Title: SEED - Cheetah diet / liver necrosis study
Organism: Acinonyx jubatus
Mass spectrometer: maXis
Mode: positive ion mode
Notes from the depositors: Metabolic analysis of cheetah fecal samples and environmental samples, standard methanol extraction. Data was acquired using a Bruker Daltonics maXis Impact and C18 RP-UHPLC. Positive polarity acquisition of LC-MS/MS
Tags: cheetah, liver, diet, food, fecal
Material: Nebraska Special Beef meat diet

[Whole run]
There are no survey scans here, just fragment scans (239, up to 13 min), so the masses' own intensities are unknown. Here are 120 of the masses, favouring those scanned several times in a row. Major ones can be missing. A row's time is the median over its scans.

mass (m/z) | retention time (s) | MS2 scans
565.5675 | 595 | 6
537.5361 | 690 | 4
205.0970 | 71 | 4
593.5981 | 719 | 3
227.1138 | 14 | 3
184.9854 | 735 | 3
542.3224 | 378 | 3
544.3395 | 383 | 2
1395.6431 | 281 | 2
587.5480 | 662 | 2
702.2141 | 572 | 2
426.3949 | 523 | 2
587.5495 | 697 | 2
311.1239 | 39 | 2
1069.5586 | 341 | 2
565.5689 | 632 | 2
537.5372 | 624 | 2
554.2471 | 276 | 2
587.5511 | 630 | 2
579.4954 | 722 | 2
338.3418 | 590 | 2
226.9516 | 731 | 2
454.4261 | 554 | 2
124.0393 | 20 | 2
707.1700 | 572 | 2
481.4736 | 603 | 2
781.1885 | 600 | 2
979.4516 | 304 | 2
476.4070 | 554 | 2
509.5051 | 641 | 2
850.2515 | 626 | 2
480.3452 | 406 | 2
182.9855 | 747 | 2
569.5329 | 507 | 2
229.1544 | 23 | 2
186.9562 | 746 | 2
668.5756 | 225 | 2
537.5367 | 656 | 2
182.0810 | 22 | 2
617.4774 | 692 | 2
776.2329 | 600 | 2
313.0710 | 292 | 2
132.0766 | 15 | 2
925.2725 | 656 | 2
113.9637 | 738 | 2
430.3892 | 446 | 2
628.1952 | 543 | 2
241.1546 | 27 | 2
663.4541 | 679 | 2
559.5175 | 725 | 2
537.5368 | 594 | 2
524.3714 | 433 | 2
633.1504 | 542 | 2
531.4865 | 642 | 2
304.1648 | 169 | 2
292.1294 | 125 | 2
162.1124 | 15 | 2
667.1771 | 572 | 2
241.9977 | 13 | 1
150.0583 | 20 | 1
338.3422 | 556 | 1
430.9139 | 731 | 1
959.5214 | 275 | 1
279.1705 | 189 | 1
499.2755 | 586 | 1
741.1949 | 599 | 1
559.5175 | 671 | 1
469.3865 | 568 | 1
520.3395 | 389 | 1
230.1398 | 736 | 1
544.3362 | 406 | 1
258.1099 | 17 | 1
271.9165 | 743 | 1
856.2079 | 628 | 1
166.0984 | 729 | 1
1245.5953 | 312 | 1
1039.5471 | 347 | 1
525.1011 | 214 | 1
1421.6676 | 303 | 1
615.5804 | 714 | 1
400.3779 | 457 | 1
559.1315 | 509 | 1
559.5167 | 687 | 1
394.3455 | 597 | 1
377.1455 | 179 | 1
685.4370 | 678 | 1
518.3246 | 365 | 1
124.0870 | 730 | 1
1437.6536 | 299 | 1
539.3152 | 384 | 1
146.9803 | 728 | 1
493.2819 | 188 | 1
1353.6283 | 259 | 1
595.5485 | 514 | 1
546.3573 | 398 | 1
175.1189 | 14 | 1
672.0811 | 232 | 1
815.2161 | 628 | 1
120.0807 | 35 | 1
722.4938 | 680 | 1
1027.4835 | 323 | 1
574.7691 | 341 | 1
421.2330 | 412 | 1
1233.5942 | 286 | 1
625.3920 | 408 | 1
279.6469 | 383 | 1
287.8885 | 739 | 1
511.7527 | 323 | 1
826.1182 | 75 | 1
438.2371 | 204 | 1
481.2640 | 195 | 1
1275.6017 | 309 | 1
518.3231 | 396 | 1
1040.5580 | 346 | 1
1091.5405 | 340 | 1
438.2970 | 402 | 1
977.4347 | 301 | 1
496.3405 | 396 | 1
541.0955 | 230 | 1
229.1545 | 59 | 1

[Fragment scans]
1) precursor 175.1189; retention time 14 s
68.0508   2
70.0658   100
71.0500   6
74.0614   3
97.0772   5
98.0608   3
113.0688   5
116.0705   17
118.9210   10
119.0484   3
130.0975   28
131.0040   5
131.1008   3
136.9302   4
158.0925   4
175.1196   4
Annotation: Likely Arginine, NC(N)=NCCCC(N)C(=O)O (C6H14N4O2, [M+H]+). Confidence 0.82. Likely class: Carboxylic acids and derivatives.
Peak formulas, by exact mass: m/z 175.1196 C6H15N4O2+ (precursor); m/z 130.0975 C5H12N3O+ (loss of CH3NO); m/z 116.0705 C5H10NO2+ from *CCCC(N)C(=O)O; m/z 71.0500 C4H7O+ (loss of C2H8N4O); m/z 70.0658 C4H8N+ (loss of C2H7N3O2)
Chance of each structure for C6H14N4O2 [M+H]+: Arginine, NC(N)=NCCCC(N)C(=O)O 82%; something else 18%

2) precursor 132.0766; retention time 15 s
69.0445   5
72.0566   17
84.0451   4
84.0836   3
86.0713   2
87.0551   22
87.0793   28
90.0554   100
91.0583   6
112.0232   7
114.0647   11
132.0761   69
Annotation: Putatively Creatine (C4H9N3O2, [M+H]+): CN(CC(=O)O)C(=N)N.
Peak formulas, by exact mass: m/z 132.0761 C4H10N3O2+ (precursor); m/z 90.0554 C3H8NO2+ (loss of CH2N2); m/z 87.0551 C3H7N2O+ (loss of CH3NO); m/z 69.0445 C3H5N2+ (loss of CH5NO2)

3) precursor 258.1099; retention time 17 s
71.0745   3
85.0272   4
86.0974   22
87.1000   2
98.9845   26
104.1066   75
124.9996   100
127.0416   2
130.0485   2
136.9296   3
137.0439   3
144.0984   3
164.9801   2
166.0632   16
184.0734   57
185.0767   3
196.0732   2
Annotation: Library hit: Glycero-3-phosphocholine; C8H20NO6P; [M+H]+; C(COP(=O)([O-])OCC(O)CO)[N+](C)(C)C. Ambiguous: LPE O-3:0 (CCCOCC(O)COP(=O)(O)OCCN) fits too. Class: Lipids and lipid-like molecules / Glycerophospholipids.
Peak formulas, by exact mass: m/z 184.0734 C5H15NO4P+ (loss of C3H6O2); m/z 166.0632 C5H13NO3P+ (loss of C3H8O3); m/z 124.9996 C2H6O4P+ (loss of C6H15NO2); m/z 104.1066 C5H14NO+ (loss of C3H7O5P); m/z 98.9845 H4O4P+ (loss of C8H17NO2)

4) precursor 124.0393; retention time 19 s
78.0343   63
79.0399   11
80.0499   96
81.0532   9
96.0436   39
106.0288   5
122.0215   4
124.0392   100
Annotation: nicotinic acid, C6H5NO2, [M+H]+, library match (level 2). SMILES C(=O)(O)c1cccnc1 Ambiguous: Isonicotinic acid (O=C(O)c1ccncc1) fits too.
Peak formulas, by exact mass: m/z 124.0392 C6H6NO2+ (precursor); m/z 106.0288 C6H4NO+ (loss of H2O); m/z 96.0436 C5H6NO+ (loss of CO); m/z 80.0499 C5H6N+ (loss of CO2); m/z 78.0343 C5H4N+ (loss of CH2O2)

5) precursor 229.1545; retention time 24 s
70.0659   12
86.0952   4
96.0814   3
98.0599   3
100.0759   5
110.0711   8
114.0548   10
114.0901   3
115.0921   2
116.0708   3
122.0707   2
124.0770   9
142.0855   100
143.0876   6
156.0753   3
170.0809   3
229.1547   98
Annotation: Tentatively Tmap, CC(C(=O)N1CCCC1C(=O)[O-])[N+](C)(C)C (C11H21N2O3, [M]+). Confidence 0.67.
Peak formulas, by exact mass: m/z 229.1547 C11H21N2O3+ (precursor); m/z 142.0855 C7H12NO2+ (loss of C4H9NO); m/z 114.0548 C5H8NO2+ (loss of C6H13NO); m/z 100.0759 C5H10NO+ (loss of C6H11NO2); m/z 70.0659 C4H8N+ (loss of C7H13NO3)
Chance of each structure: Tmap, CC(C(=O)N1CCCC1C(=O)[O-])[N+](C)(C)C as [M]+ 67%; C[N+](C)(C)CCC(=O)N1CCCC1C(=O)O as [M]+ (in silico) 3%; something else 30%

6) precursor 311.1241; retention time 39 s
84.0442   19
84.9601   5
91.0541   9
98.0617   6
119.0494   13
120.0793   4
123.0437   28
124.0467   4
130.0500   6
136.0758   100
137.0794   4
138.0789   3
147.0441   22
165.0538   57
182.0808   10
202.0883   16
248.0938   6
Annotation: Putatively Glutamyltyrosine (C14H18N2O6, [M+H]+): NC(CCC(=O)NC(Cc1ccc(O)cc1)C(=O)O)C(=O)O.
Peak formulas, by exact mass: m/z 182.0808 C9H12NO3+ from *NC(Cc1ccc(O)cc1)C(=O)O; m/z 165.0538 C9H9O3+ from *C(Cc1ccc(O)cc1)C(=O)O; m/z 147.0441 C9H7O2+ (loss of C5H12N2O4); m/z 136.0758 C8H10NO+ tyrosine immonium; m/z 130.0500 C5H8NO3+ from *C(=O)CCC(N)C(=O)O; m/z 123.0437 C7H7O2+ (loss of C7H12N2O4); m/z 119.0494 C8H7O+ (loss of C6H12N2O5); m/z 91.0541 C7H7+ benzyl/tropylium; m/z 84.0442 C4H6NO+

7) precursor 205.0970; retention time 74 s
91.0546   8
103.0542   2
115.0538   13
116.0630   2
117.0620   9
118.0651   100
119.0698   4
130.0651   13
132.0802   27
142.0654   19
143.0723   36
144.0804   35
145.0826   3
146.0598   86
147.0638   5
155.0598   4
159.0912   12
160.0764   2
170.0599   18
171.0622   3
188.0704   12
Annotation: Putatively Tryptophan (C11H12N2O2, [M+H]+): NC(Cc1c[nH]c2ccccc12)C(=O)O. Compound class: Organoheterocyclic compounds > Indoles and derivatives.
Peak formulas, by exact mass: m/z 188.0704 C11H10NO2+ (loss of NH3); m/z 170.0599 C11H8NO+ (loss of H2O + NH3); m/z 159.0912 C10H11N2+ tryptophan immonium; m/z 146.0598 C9H8NO+ (loss of C2H5NO); m/z 144.0804 C10H10N+ (loss of CH3NO2); m/z 143.0723 C10H9N+•; m/z 142.0654 C10H8N+ (loss of CH5NO2); m/z 132.0802 C9H10N+ from *Cc1c[nH]c2ccccc12; m/z 130.0651 C9H8N+ indolylmethyl (quinolinium); m/z 118.0651 C8H8N+ from *c1c[nH]c2ccccc12; m/z 115.0538 C9H7+ (loss of C2H6N2O2); m/z 91.0546 C7H7+ (loss of C4H6N2O2)

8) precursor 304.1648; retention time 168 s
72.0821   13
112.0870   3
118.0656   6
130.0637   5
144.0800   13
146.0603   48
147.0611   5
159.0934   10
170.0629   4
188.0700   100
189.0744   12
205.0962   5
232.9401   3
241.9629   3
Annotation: Tentatively Val-trp, CC(C)C(N)C(=O)NC(Cc1c[nH]c2ccccc12)C(=O)O or a related isomer (C16H21N3O3, [M+H]+). Confidence 0.62. Likely class: Carboxylic acids and derivatives.
Peak formulas, by exact mass: m/z 205.0962 C11H13N2O2+ (loss of C5H9NO); m/z 188.0700 C11H10NO2+ (loss of C5H12N2O); m/z 146.0603 C9H8NO+ (loss of C7H14N2O2); m/z 144.0800 C10H10N+ (loss of C6H12N2O3); m/z 118.0656 C8H8N+ (loss of C8H14N2O3)

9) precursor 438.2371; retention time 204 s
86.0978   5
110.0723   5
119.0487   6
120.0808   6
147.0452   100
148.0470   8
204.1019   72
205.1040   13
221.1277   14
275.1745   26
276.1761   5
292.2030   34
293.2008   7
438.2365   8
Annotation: Likely Dicoumaroyl Spermidine, O=C(C=Cc1ccc(O)cc1)NCCCCNCCCNC(=O)C=Cc1ccc(O)cc1 (C25H31N3O4, [M+H]+). Confidence 0.78.
Peak formulas, by exact mass: m/z 438.2365 C25H32N3O4+ (precursor); m/z 293.2008 C20H25N2+ (loss of C5H7NO4); m/z 275.1745 C16H23N2O2+ (loss of C9H9NO2); m/z 221.1277 C12H17N2O2+ from *NCCCNC(=O)C=Cc1ccc(O)cc1; m/z 204.1019 C12H14NO2+ from *CCCNC(=O)C=Cc1ccc(O)cc1; m/z 120.0808 C8H10N+; m/z 119.0487 C8H7O+ from *C=Cc1ccc(O)cc1
Chance of each structure for C25H31N3O4 [M+H]+: Dicoumaroyl Spermidine, O=C(C=Cc1ccc(O)cc1)NCCCCNCCCNC(=O)C=Cc1ccc(O)cc1 78%; O=C1CC(c2ccc(O)cc2)NCCCN(C(=O)C=Cc2ccc(O)cc2)CCCCN1 7%; something else 15%

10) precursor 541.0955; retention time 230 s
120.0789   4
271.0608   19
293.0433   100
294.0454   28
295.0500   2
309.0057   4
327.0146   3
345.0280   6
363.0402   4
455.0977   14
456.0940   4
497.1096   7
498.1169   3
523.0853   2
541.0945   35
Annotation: Likely Malonylgenistin, O=C(O)CC(=O)OCC1OC(Oc2cc(O)c3c(=O)c(-c4ccc(O)cc4)coc3c2)C(O)C(O)C1O or a close isomer (C24H22O13, [M+Na]+). Confidence 0.75.
Peak formulas, by exact mass: m/z 541.0945 C24H22NaO13+ (precursor); m/z 455.0977 C23H19O10+ (loss of CH3NaO3); m/z 309.0057 C7H10NaO12+; m/z 293.0433 C17H9O5+; m/z 271.0608 C15H11O5+
Chance of each structure for C24H22O13 [M+Na]+: Malonylgenistin, O=C(O)CC(=O)OCC1OC(Oc2cc(O)c3c(=O)c(-c4ccc(O)cc4)coc3c2)C(O)C(O)C1O 23%; O=C(O)CC(=O)OCC1OC(Oc2cc(O)c3c(=O)cc(-c4ccc(O)cc4)oc3c2)C(O)C(O)C1O 16%; something else 61%

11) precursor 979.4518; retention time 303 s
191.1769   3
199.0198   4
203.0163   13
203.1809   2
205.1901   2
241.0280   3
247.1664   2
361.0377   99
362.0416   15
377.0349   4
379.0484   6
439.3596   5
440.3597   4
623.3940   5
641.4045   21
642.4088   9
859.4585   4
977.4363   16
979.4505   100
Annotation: Likely Betavulgaroside III, CC1(C)CCC2(C(=O)OC3OC(CO)C(O)C(O)C3O)CCC3(C)C(=CCC4C5(C)CCC(OC6OC(C(=O)O)C(O)C(OC(OCC(=O)O)C(O)C(=O)O)C6O)C(C)(C)C5CCC43C)C2C1 or a close isomer (C47H72O20, [M+Na]+). Confidence 0.77. Likely class: Prenol lipids.
Peak formulas, by exact mass: m/z 979.4505 C47H72NaO20+ (precursor); m/z 379.0484 C11H16NaO13+; m/z 361.0377 C11H14NaO12+; m/z 203.0163 C5H8NaO7+

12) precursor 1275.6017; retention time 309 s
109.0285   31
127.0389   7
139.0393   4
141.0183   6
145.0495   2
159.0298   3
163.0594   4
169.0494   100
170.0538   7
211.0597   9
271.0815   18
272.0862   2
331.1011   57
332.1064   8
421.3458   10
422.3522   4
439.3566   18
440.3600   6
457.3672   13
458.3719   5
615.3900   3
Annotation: Likely Soyasaponin Af, CC(=O)OCC1OC(OC2C(O)COC(OC3C(O)C(C)(C)CC4C5=CCC6C7(C)CCC(OC8OC(C(=O)O)C(O)C(O)C8OC8OC(CO)C(O)C(O)C8O)C(C)(CO)C7CCC6(C)C5(C)CCC43C)C2O)C(OC(C)=O)C(OC(C)=O)C1OC(C)=O or a close isomer (C61H94O28, [M+H]+). Confidence 0.78. Likely class: Organooxygen compounds.
Peak formulas, by exact mass: m/z 457.3672 C30H49O3+; m/z 439.3566 C30H47O2+; m/z 421.3458 C30H45O+; m/z 331.1011 C14H19O9+; m/z 271.0815 C12H15O7+; m/z 211.0597 C10H11O5+; m/z 169.0494 C8H9O4+; m/z 141.0183 C6H5O4+; m/z 127.0389 C6H7O3+; m/z 109.0285 C6H5O2+

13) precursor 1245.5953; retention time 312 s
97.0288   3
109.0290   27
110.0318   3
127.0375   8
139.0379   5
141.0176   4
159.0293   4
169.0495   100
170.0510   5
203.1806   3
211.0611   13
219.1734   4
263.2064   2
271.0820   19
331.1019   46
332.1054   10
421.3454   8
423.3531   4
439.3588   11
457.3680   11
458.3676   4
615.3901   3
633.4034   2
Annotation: Tentatively Soyasaponin Ah, CC(=O)OCC1OC(OC2C(O)COC(OC3C(O)C(C)(C)CC4C5=CCC6C7(C)CCC(OC8OC(C(=O)O)C(O)C(O)C8OC8OCC(O)C(O)C8O)C(C)(CO)C7CCC6(C)C5(C)CCC43C)C2O)C(OC(C)=O)C(OC(C)=O)C1OC(C)=O or a related isomer (C60H92O27, [M+H]+). Confidence 0.69. Likely class: Prenol lipids.
Peak formulas, by exact mass: m/z 457.3680 C30H49O3+; m/z 421.3454 C30H45O+; m/z 331.1019 C14H19O9+; m/z 271.0820 C12H15O7+; m/z 219.1734 C15H23O+; m/z 169.0495 C8H9O4+; m/z 139.0379 C7H7O3+; m/z 109.0290 C6H5O2+

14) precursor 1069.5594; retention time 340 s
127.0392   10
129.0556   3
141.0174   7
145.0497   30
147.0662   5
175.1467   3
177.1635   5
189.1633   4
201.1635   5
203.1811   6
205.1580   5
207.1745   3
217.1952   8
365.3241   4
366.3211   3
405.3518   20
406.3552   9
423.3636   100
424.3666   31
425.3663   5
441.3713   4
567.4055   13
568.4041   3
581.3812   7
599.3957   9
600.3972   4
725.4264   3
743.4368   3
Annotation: Likely Soyasaponin bg, CC1=C(O)C(=O)CC(OC2CC(C)(C)CC3C4=CCC5C6(C)CCC(OC7OC(C(=O)O)C(O)C(O)C7OC7OC(CO)C(O)C(O)C7OC7OC(C)C(O)C(O)C7O)C(C)(CO)C6CCC5(C)C4(C)CCC23C)O1 or a close isomer (C54H84O21, [M+H]+). Confidence 0.71.
Peak formulas, by exact mass: m/z 599.3957 C36H55O7+; m/z 423.3636 C30H47O+; m/z 405.3518 C30H45+; m/z 217.1952 C16H25+; m/z 205.1580 C14H21O+; m/z 201.1635 C15H21+; m/z 177.1635 C13H21+; m/z 145.0497 C6H9O4+; m/z 141.0174 C6H5O4+; m/z 127.0392 C6H7O3+

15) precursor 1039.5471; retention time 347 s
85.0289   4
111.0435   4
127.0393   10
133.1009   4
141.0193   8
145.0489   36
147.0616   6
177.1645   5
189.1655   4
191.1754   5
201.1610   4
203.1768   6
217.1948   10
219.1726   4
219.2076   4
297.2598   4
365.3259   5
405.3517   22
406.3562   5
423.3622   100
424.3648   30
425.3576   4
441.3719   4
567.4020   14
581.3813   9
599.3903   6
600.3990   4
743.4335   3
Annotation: Likely 3-Rha(1-2)Ara(1-2)GluA-22-DDMP Soyasaponenol B (NMR), CC1=C(O)C(=O)CC(OC2CC(C)(C)CC3C4=CCC5C6(C)CCC(OC7OC(C(=O)O)C(O)C(O)C7OC7OCC(O)C(O)C7OC7OC(C)C(O)C(O)C7O)C(C)(CO)C6CCC5(C)C4(C)CCC23C)O1 or a close isomer (C53H82O20, [M+H]+). Confidence 0.79. Likely class: Organooxygen compounds.
Peak formulas, by exact mass: m/z 581.3813 C36H53O6+; m/z 423.3622 C30H47O+; m/z 405.3517 C30H45+; m/z 217.1948 C16H25+; m/z 177.1645 C13H21+; m/z 145.0489 C6H9O4+; m/z 127.0393 C6H7O3+

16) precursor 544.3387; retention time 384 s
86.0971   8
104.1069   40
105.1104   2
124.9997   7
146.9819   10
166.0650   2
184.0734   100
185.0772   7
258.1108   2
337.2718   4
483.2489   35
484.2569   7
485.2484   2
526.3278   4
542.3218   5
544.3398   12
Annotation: Probably LPC 20:4, C28H50NO7P, as [M+H]+. Confidence 0.73.
Peak formulas, by exact mass: m/z 544.3398 C28H51NO7P+ (precursor); m/z 184.0734 C5H15NO4P+; m/z 124.9997 C2H6O4P+; m/z 104.1069 C5H14NO+; m/z 86.0971 C5H12N+

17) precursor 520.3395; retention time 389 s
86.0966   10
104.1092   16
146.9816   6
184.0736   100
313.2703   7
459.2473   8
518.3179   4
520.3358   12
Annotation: A weak lead: LPC 18:2, C26H50NO7P, [M+H]+. Confidence 0.54.
Peak formulas, by exact mass: m/z 520.3358 C26H51NO7P+ (precursor); m/z 184.0736 C5H15NO4P+; m/z 86.0966 C5H12N+

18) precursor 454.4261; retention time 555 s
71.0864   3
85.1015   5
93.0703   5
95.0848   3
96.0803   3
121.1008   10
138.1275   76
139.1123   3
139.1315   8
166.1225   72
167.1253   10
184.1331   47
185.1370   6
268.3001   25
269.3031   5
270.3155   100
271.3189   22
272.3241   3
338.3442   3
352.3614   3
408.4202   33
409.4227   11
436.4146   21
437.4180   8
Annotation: Tentatively 10-(octadecylamino)-10-oxodecanoic acid, CCCCCCCCCCCCCCCCCCNC(=O)CCCCCCCCC(=O)O or a related isomer (C28H55NO3, [M+H]+). Confidence 0.69. Likely class: Fatty Acyls.
Peak formulas, by exact mass: m/z 436.4146 C28H54NO2+ (loss of H2O); m/z 408.4202 C27H54NO+ (loss of CH2O2); m/z 270.3155 C18H40N+ (loss of C10H16O3); m/z 268.3001 C18H38N+ (loss of C10H18O3); m/z 184.1331 C10H18NO2+; m/z 166.1225 C10H16NO+; m/z 138.1275 C9H16N+; m/z 121.1008 C9H13+; m/z 93.0703 C7H9+; m/z 85.1015 C6H13+

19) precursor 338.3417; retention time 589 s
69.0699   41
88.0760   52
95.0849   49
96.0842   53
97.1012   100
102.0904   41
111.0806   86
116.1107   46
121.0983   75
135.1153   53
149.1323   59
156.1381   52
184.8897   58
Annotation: Probably FA 22:1 amide, C22H43NO, as [M+H]+. Confidence 0.73.
Peak formulas, by exact mass: m/z 156.1381 C9H18NO+ (loss of C13H26); m/z 149.1323 C11H17+; m/z 111.0806 C7H11O+; m/z 102.0904 C5H12NO+; m/z 97.1012 C7H13+; m/z 95.0849 C7H11+; m/z 88.0760 C4H10NO+; m/z 69.0699 C5H9+

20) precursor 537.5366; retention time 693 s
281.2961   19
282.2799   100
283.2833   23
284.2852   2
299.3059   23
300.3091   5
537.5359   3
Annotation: Tentatively N-[2-(hexadecanoylamino)ethyl]hexadecanamide, CCCCCCCCCCCCCCCC(=O)NCCNC(=O)CCCCCCCCCCCCCCC or a related isomer (C34H68N2O2, [M+H]+). Confidence 0.68. Likely class: Fatty Acyls.
Peak formulas, by exact mass: m/z 537.5359 C34H69N2O2+ (precursor); m/z 299.3059 C18H39N2O+; m/z 282.2799 C18H36NO+; m/z 281.2961 C18H37N2+

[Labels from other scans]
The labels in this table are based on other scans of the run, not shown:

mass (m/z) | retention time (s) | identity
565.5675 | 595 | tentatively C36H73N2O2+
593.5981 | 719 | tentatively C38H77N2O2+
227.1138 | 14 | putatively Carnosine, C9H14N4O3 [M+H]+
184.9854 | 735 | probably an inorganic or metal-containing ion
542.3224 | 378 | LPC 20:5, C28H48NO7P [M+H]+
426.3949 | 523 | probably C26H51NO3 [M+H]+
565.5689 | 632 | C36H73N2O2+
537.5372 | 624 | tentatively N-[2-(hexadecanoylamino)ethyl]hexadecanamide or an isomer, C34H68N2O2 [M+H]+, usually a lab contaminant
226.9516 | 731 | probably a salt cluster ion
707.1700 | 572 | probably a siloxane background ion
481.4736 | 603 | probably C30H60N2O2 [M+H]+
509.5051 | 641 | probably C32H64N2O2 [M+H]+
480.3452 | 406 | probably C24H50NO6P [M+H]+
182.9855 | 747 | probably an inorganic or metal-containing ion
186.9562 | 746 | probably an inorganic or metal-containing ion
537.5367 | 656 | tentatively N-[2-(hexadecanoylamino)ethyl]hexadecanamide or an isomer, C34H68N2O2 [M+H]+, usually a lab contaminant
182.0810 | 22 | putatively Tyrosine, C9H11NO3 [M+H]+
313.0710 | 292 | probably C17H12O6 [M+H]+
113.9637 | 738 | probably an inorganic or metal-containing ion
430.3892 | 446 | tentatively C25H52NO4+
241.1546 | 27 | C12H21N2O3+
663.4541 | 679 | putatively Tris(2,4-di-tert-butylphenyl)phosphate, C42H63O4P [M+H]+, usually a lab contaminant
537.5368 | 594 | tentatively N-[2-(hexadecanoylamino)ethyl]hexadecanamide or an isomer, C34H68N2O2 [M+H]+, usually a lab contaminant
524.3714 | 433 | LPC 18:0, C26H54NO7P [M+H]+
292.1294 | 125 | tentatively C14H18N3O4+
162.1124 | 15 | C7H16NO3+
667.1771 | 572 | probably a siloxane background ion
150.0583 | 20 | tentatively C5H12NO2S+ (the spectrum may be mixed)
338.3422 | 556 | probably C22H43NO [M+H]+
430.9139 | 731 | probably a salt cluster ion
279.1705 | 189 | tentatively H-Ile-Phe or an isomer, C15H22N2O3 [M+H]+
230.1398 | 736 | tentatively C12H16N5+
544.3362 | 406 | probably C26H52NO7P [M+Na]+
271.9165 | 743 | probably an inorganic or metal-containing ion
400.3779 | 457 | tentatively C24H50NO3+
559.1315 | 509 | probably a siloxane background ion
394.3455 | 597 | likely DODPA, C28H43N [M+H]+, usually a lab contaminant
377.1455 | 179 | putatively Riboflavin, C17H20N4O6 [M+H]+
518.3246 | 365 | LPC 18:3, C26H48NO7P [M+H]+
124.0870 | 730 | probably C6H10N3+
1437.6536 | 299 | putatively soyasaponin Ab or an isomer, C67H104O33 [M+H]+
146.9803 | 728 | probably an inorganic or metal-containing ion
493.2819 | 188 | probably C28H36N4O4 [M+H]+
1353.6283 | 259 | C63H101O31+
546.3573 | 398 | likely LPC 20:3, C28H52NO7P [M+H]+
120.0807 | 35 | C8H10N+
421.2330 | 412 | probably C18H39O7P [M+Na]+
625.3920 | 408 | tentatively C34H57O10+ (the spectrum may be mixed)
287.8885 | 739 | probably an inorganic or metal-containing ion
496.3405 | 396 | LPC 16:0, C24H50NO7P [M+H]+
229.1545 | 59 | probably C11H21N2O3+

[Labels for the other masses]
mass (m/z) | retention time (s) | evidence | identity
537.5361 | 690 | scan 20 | tentatively N-[2-(hexadecanoylamino)ethyl]hexadecanamide or an isomer, C34H68N2O2 [M+H]+, usually a lab contaminant
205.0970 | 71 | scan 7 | putatively Tryptophan, C11H12N2O2 [M+H]+
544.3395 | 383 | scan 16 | likely LPC 20:4, C28H50NO7P [M+H]+
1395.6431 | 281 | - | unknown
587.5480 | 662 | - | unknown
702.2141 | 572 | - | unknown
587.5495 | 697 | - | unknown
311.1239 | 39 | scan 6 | putatively Glutamyltyrosine, C14H18N2O6 [M+H]+
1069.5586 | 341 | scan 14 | likely Soyasaponin bg or an isomer, C54H84O21 [M+H]+
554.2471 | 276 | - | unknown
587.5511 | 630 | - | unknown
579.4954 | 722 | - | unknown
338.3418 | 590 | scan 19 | likely FA 22:1 amide, C22H43NO [M+H]+, usually a lab contaminant
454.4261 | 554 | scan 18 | tentatively 10-(octadecylamino)-10-oxodecanoic acid or an isomer, C28H55NO3 [M+H]+, usually a lab contaminant
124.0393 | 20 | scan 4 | putatively nicotinic acid or an isomer, C6H5NO2 [M+H]+
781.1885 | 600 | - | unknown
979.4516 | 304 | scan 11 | likely Betavulgaroside III or an isomer, C47H72O20 [M+Na]+
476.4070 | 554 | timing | probably [M+Na]+ of the molecule that gives 454.4261 (tentatively 10-(octadecylamino)-10-oxodecanoic acid or an isomer), usually a lab contaminant
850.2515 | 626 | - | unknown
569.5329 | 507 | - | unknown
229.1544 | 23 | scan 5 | tentatively Tmap, C11H21N2O3 [M]+
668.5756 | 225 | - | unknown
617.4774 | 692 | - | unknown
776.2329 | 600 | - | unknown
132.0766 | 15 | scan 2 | putatively Creatine, C4H9N3O2 [M+H]+
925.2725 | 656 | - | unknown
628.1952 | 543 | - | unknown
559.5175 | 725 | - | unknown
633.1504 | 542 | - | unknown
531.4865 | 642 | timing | probably [M+Na]+ of the molecule that gives 509.5051 (C32H64N2O2)
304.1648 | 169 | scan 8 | tentatively Val-trp or an isomer, C16H21N3O3 [M+H]+
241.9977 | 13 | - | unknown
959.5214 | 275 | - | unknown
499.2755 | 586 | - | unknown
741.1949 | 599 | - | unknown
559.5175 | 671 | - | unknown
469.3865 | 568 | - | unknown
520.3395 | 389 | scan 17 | tentatively LPC 18:2, C26H50NO7P [M+H]+
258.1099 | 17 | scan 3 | putatively Glycero-3-phosphocholine or an isomer, C8H20NO6P [M+H]+
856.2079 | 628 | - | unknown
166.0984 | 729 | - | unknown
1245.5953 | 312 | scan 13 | tentatively Soyasaponin Ah or an isomer, C60H92O27 [M+H]+
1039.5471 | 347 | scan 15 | likely 3-Rha(1-2)Ara(1-2)GluA-22-DDMP Soyasaponenol B (NMR) or an isomer, C53H82O20 [M+H]+
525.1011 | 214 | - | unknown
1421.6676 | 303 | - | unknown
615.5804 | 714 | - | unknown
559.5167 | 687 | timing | probably [M+Na]+ of the molecule that gives 537.5361 (tentatively N-[2-(hexadecanoylamino)ethyl]hexadecanamide or an isomer), usually a lab contaminant
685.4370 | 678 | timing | probably [M+Na]+ of the molecule that gives 663.4541 (putatively Tris(2,4-di-tert-butylphenyl)phosphate), usually a lab contaminant
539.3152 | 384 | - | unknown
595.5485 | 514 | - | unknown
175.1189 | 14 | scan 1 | likely Arginine, C6H14N4O2 [M+H]+
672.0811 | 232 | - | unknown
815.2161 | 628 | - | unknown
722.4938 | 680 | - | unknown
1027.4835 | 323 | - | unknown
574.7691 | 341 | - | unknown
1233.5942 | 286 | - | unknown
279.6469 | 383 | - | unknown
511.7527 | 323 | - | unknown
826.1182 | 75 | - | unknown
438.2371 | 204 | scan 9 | likely Dicoumaroyl Spermidine, C25H31N3O4 [M+H]+
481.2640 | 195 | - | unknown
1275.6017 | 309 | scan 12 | likely Soyasaponin Af or an isomer, C61H94O28 [M+H]+
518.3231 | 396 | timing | probably [M+Na]+ of the molecule that gives 496.3405 (LPC 16:0)
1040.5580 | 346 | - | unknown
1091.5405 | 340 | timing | probably [M+Na]+ of the molecule that gives 1069.5586 (likely Soyasaponin bg or an isomer)
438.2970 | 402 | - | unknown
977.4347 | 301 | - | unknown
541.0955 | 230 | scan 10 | likely Malonylgenistin or an isomer, C24H22O13 [M+Na]+

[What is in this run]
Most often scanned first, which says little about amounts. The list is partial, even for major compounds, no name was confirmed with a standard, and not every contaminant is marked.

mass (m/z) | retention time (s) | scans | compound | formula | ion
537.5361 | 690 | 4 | tentatively N-[2-(hexadecanoylamino)ethyl]hexadecanamide or an isomer, usually a lab contaminant | C34H68N2O2 | [M+H]+
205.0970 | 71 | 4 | putatively Tryptophan | C11H12N2O2 | [M+H]+
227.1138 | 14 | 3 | putatively Carnosine | C9H14N4O3 | [M+H]+
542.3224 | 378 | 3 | LPC 20:5 | C28H48NO7P | [M+H]+
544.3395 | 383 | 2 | likely LPC 20:4 | C28H50NO7P | [M+H]+
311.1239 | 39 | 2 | putatively Glutamyltyrosine | C14H18N2O6 | [M+H]+
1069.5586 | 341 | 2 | likely Soyasaponin bg or an isomer | C54H84O21 | [M+H]+
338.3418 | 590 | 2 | likely FA 22:1 amide, usually a lab contaminant | C22H43NO | [M+H]+
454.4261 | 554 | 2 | tentatively 10-(octadecylamino)-10-oxodecanoic acid or an isomer, usually a lab contaminant | C28H55NO3 | [M+H]+
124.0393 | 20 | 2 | putatively nicotinic acid or an isomer | C6H5NO2 | [M+H]+
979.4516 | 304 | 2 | likely Betavulgaroside III or an isomer | C47H72O20 | [M+Na]+
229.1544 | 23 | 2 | tentatively Tmap | C11H21N2O3 | [M]+
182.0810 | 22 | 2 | putatively Tyrosine | C9H11NO3 | [M+H]+
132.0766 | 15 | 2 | putatively Creatine | C4H9N3O2 | [M+H]+
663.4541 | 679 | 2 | putatively Tris(2,4-di-tert-butylphenyl)phosphate, usually a lab contaminant | C42H63O4P | [M+H]+
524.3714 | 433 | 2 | LPC 18:0 | C26H54NO7P | [M+H]+
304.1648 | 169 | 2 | tentatively Val-trp or an isomer | C16H21N3O3 | [M+H]+
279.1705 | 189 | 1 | tentatively H-Ile-Phe or an isomer | C15H22N2O3 | [M+H]+
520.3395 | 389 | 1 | tentatively LPC 18:2 | C26H50NO7P | [M+H]+
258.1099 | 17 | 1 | putatively Glycero-3-phosphocholine or an isomer | C8H20NO6P | [M+H]+
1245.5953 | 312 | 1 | tentatively Soyasaponin Ah or an isomer | C60H92O27 | [M+H]+
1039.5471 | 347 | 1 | likely 3-Rha(1-2)Ara(1-2)GluA-22-DDMP Soyasaponenol B (NMR) or an isomer | C53H82O20 | [M+H]+
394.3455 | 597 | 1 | likely DODPA, usually a lab contaminant | C28H43N | [M+H]+
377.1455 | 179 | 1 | putatively Riboflavin | C17H20N4O6 | [M+H]+
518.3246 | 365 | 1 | LPC 18:3 | C26H48NO7P | [M+H]+
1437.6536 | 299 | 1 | putatively soyasaponin Ab or an isomer | C67H104O33 | [M+H]+
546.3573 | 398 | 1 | likely LPC 20:3 | C28H52NO7P | [M+H]+
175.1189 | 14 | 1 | likely Arginine | C6H14N4O2 | [M+H]+
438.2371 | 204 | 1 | likely Dicoumaroyl Spermidine | C25H31N3O4 | [M+H]+
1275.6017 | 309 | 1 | likely Soyasaponin Af or an isomer | C61H94O28 | [M+H]+
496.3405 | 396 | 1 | LPC 16:0 | C24H50NO7P | [M+H]+
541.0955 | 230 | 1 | likely Malonylgenistin or an isomer | C24H22O13 | [M+Na]+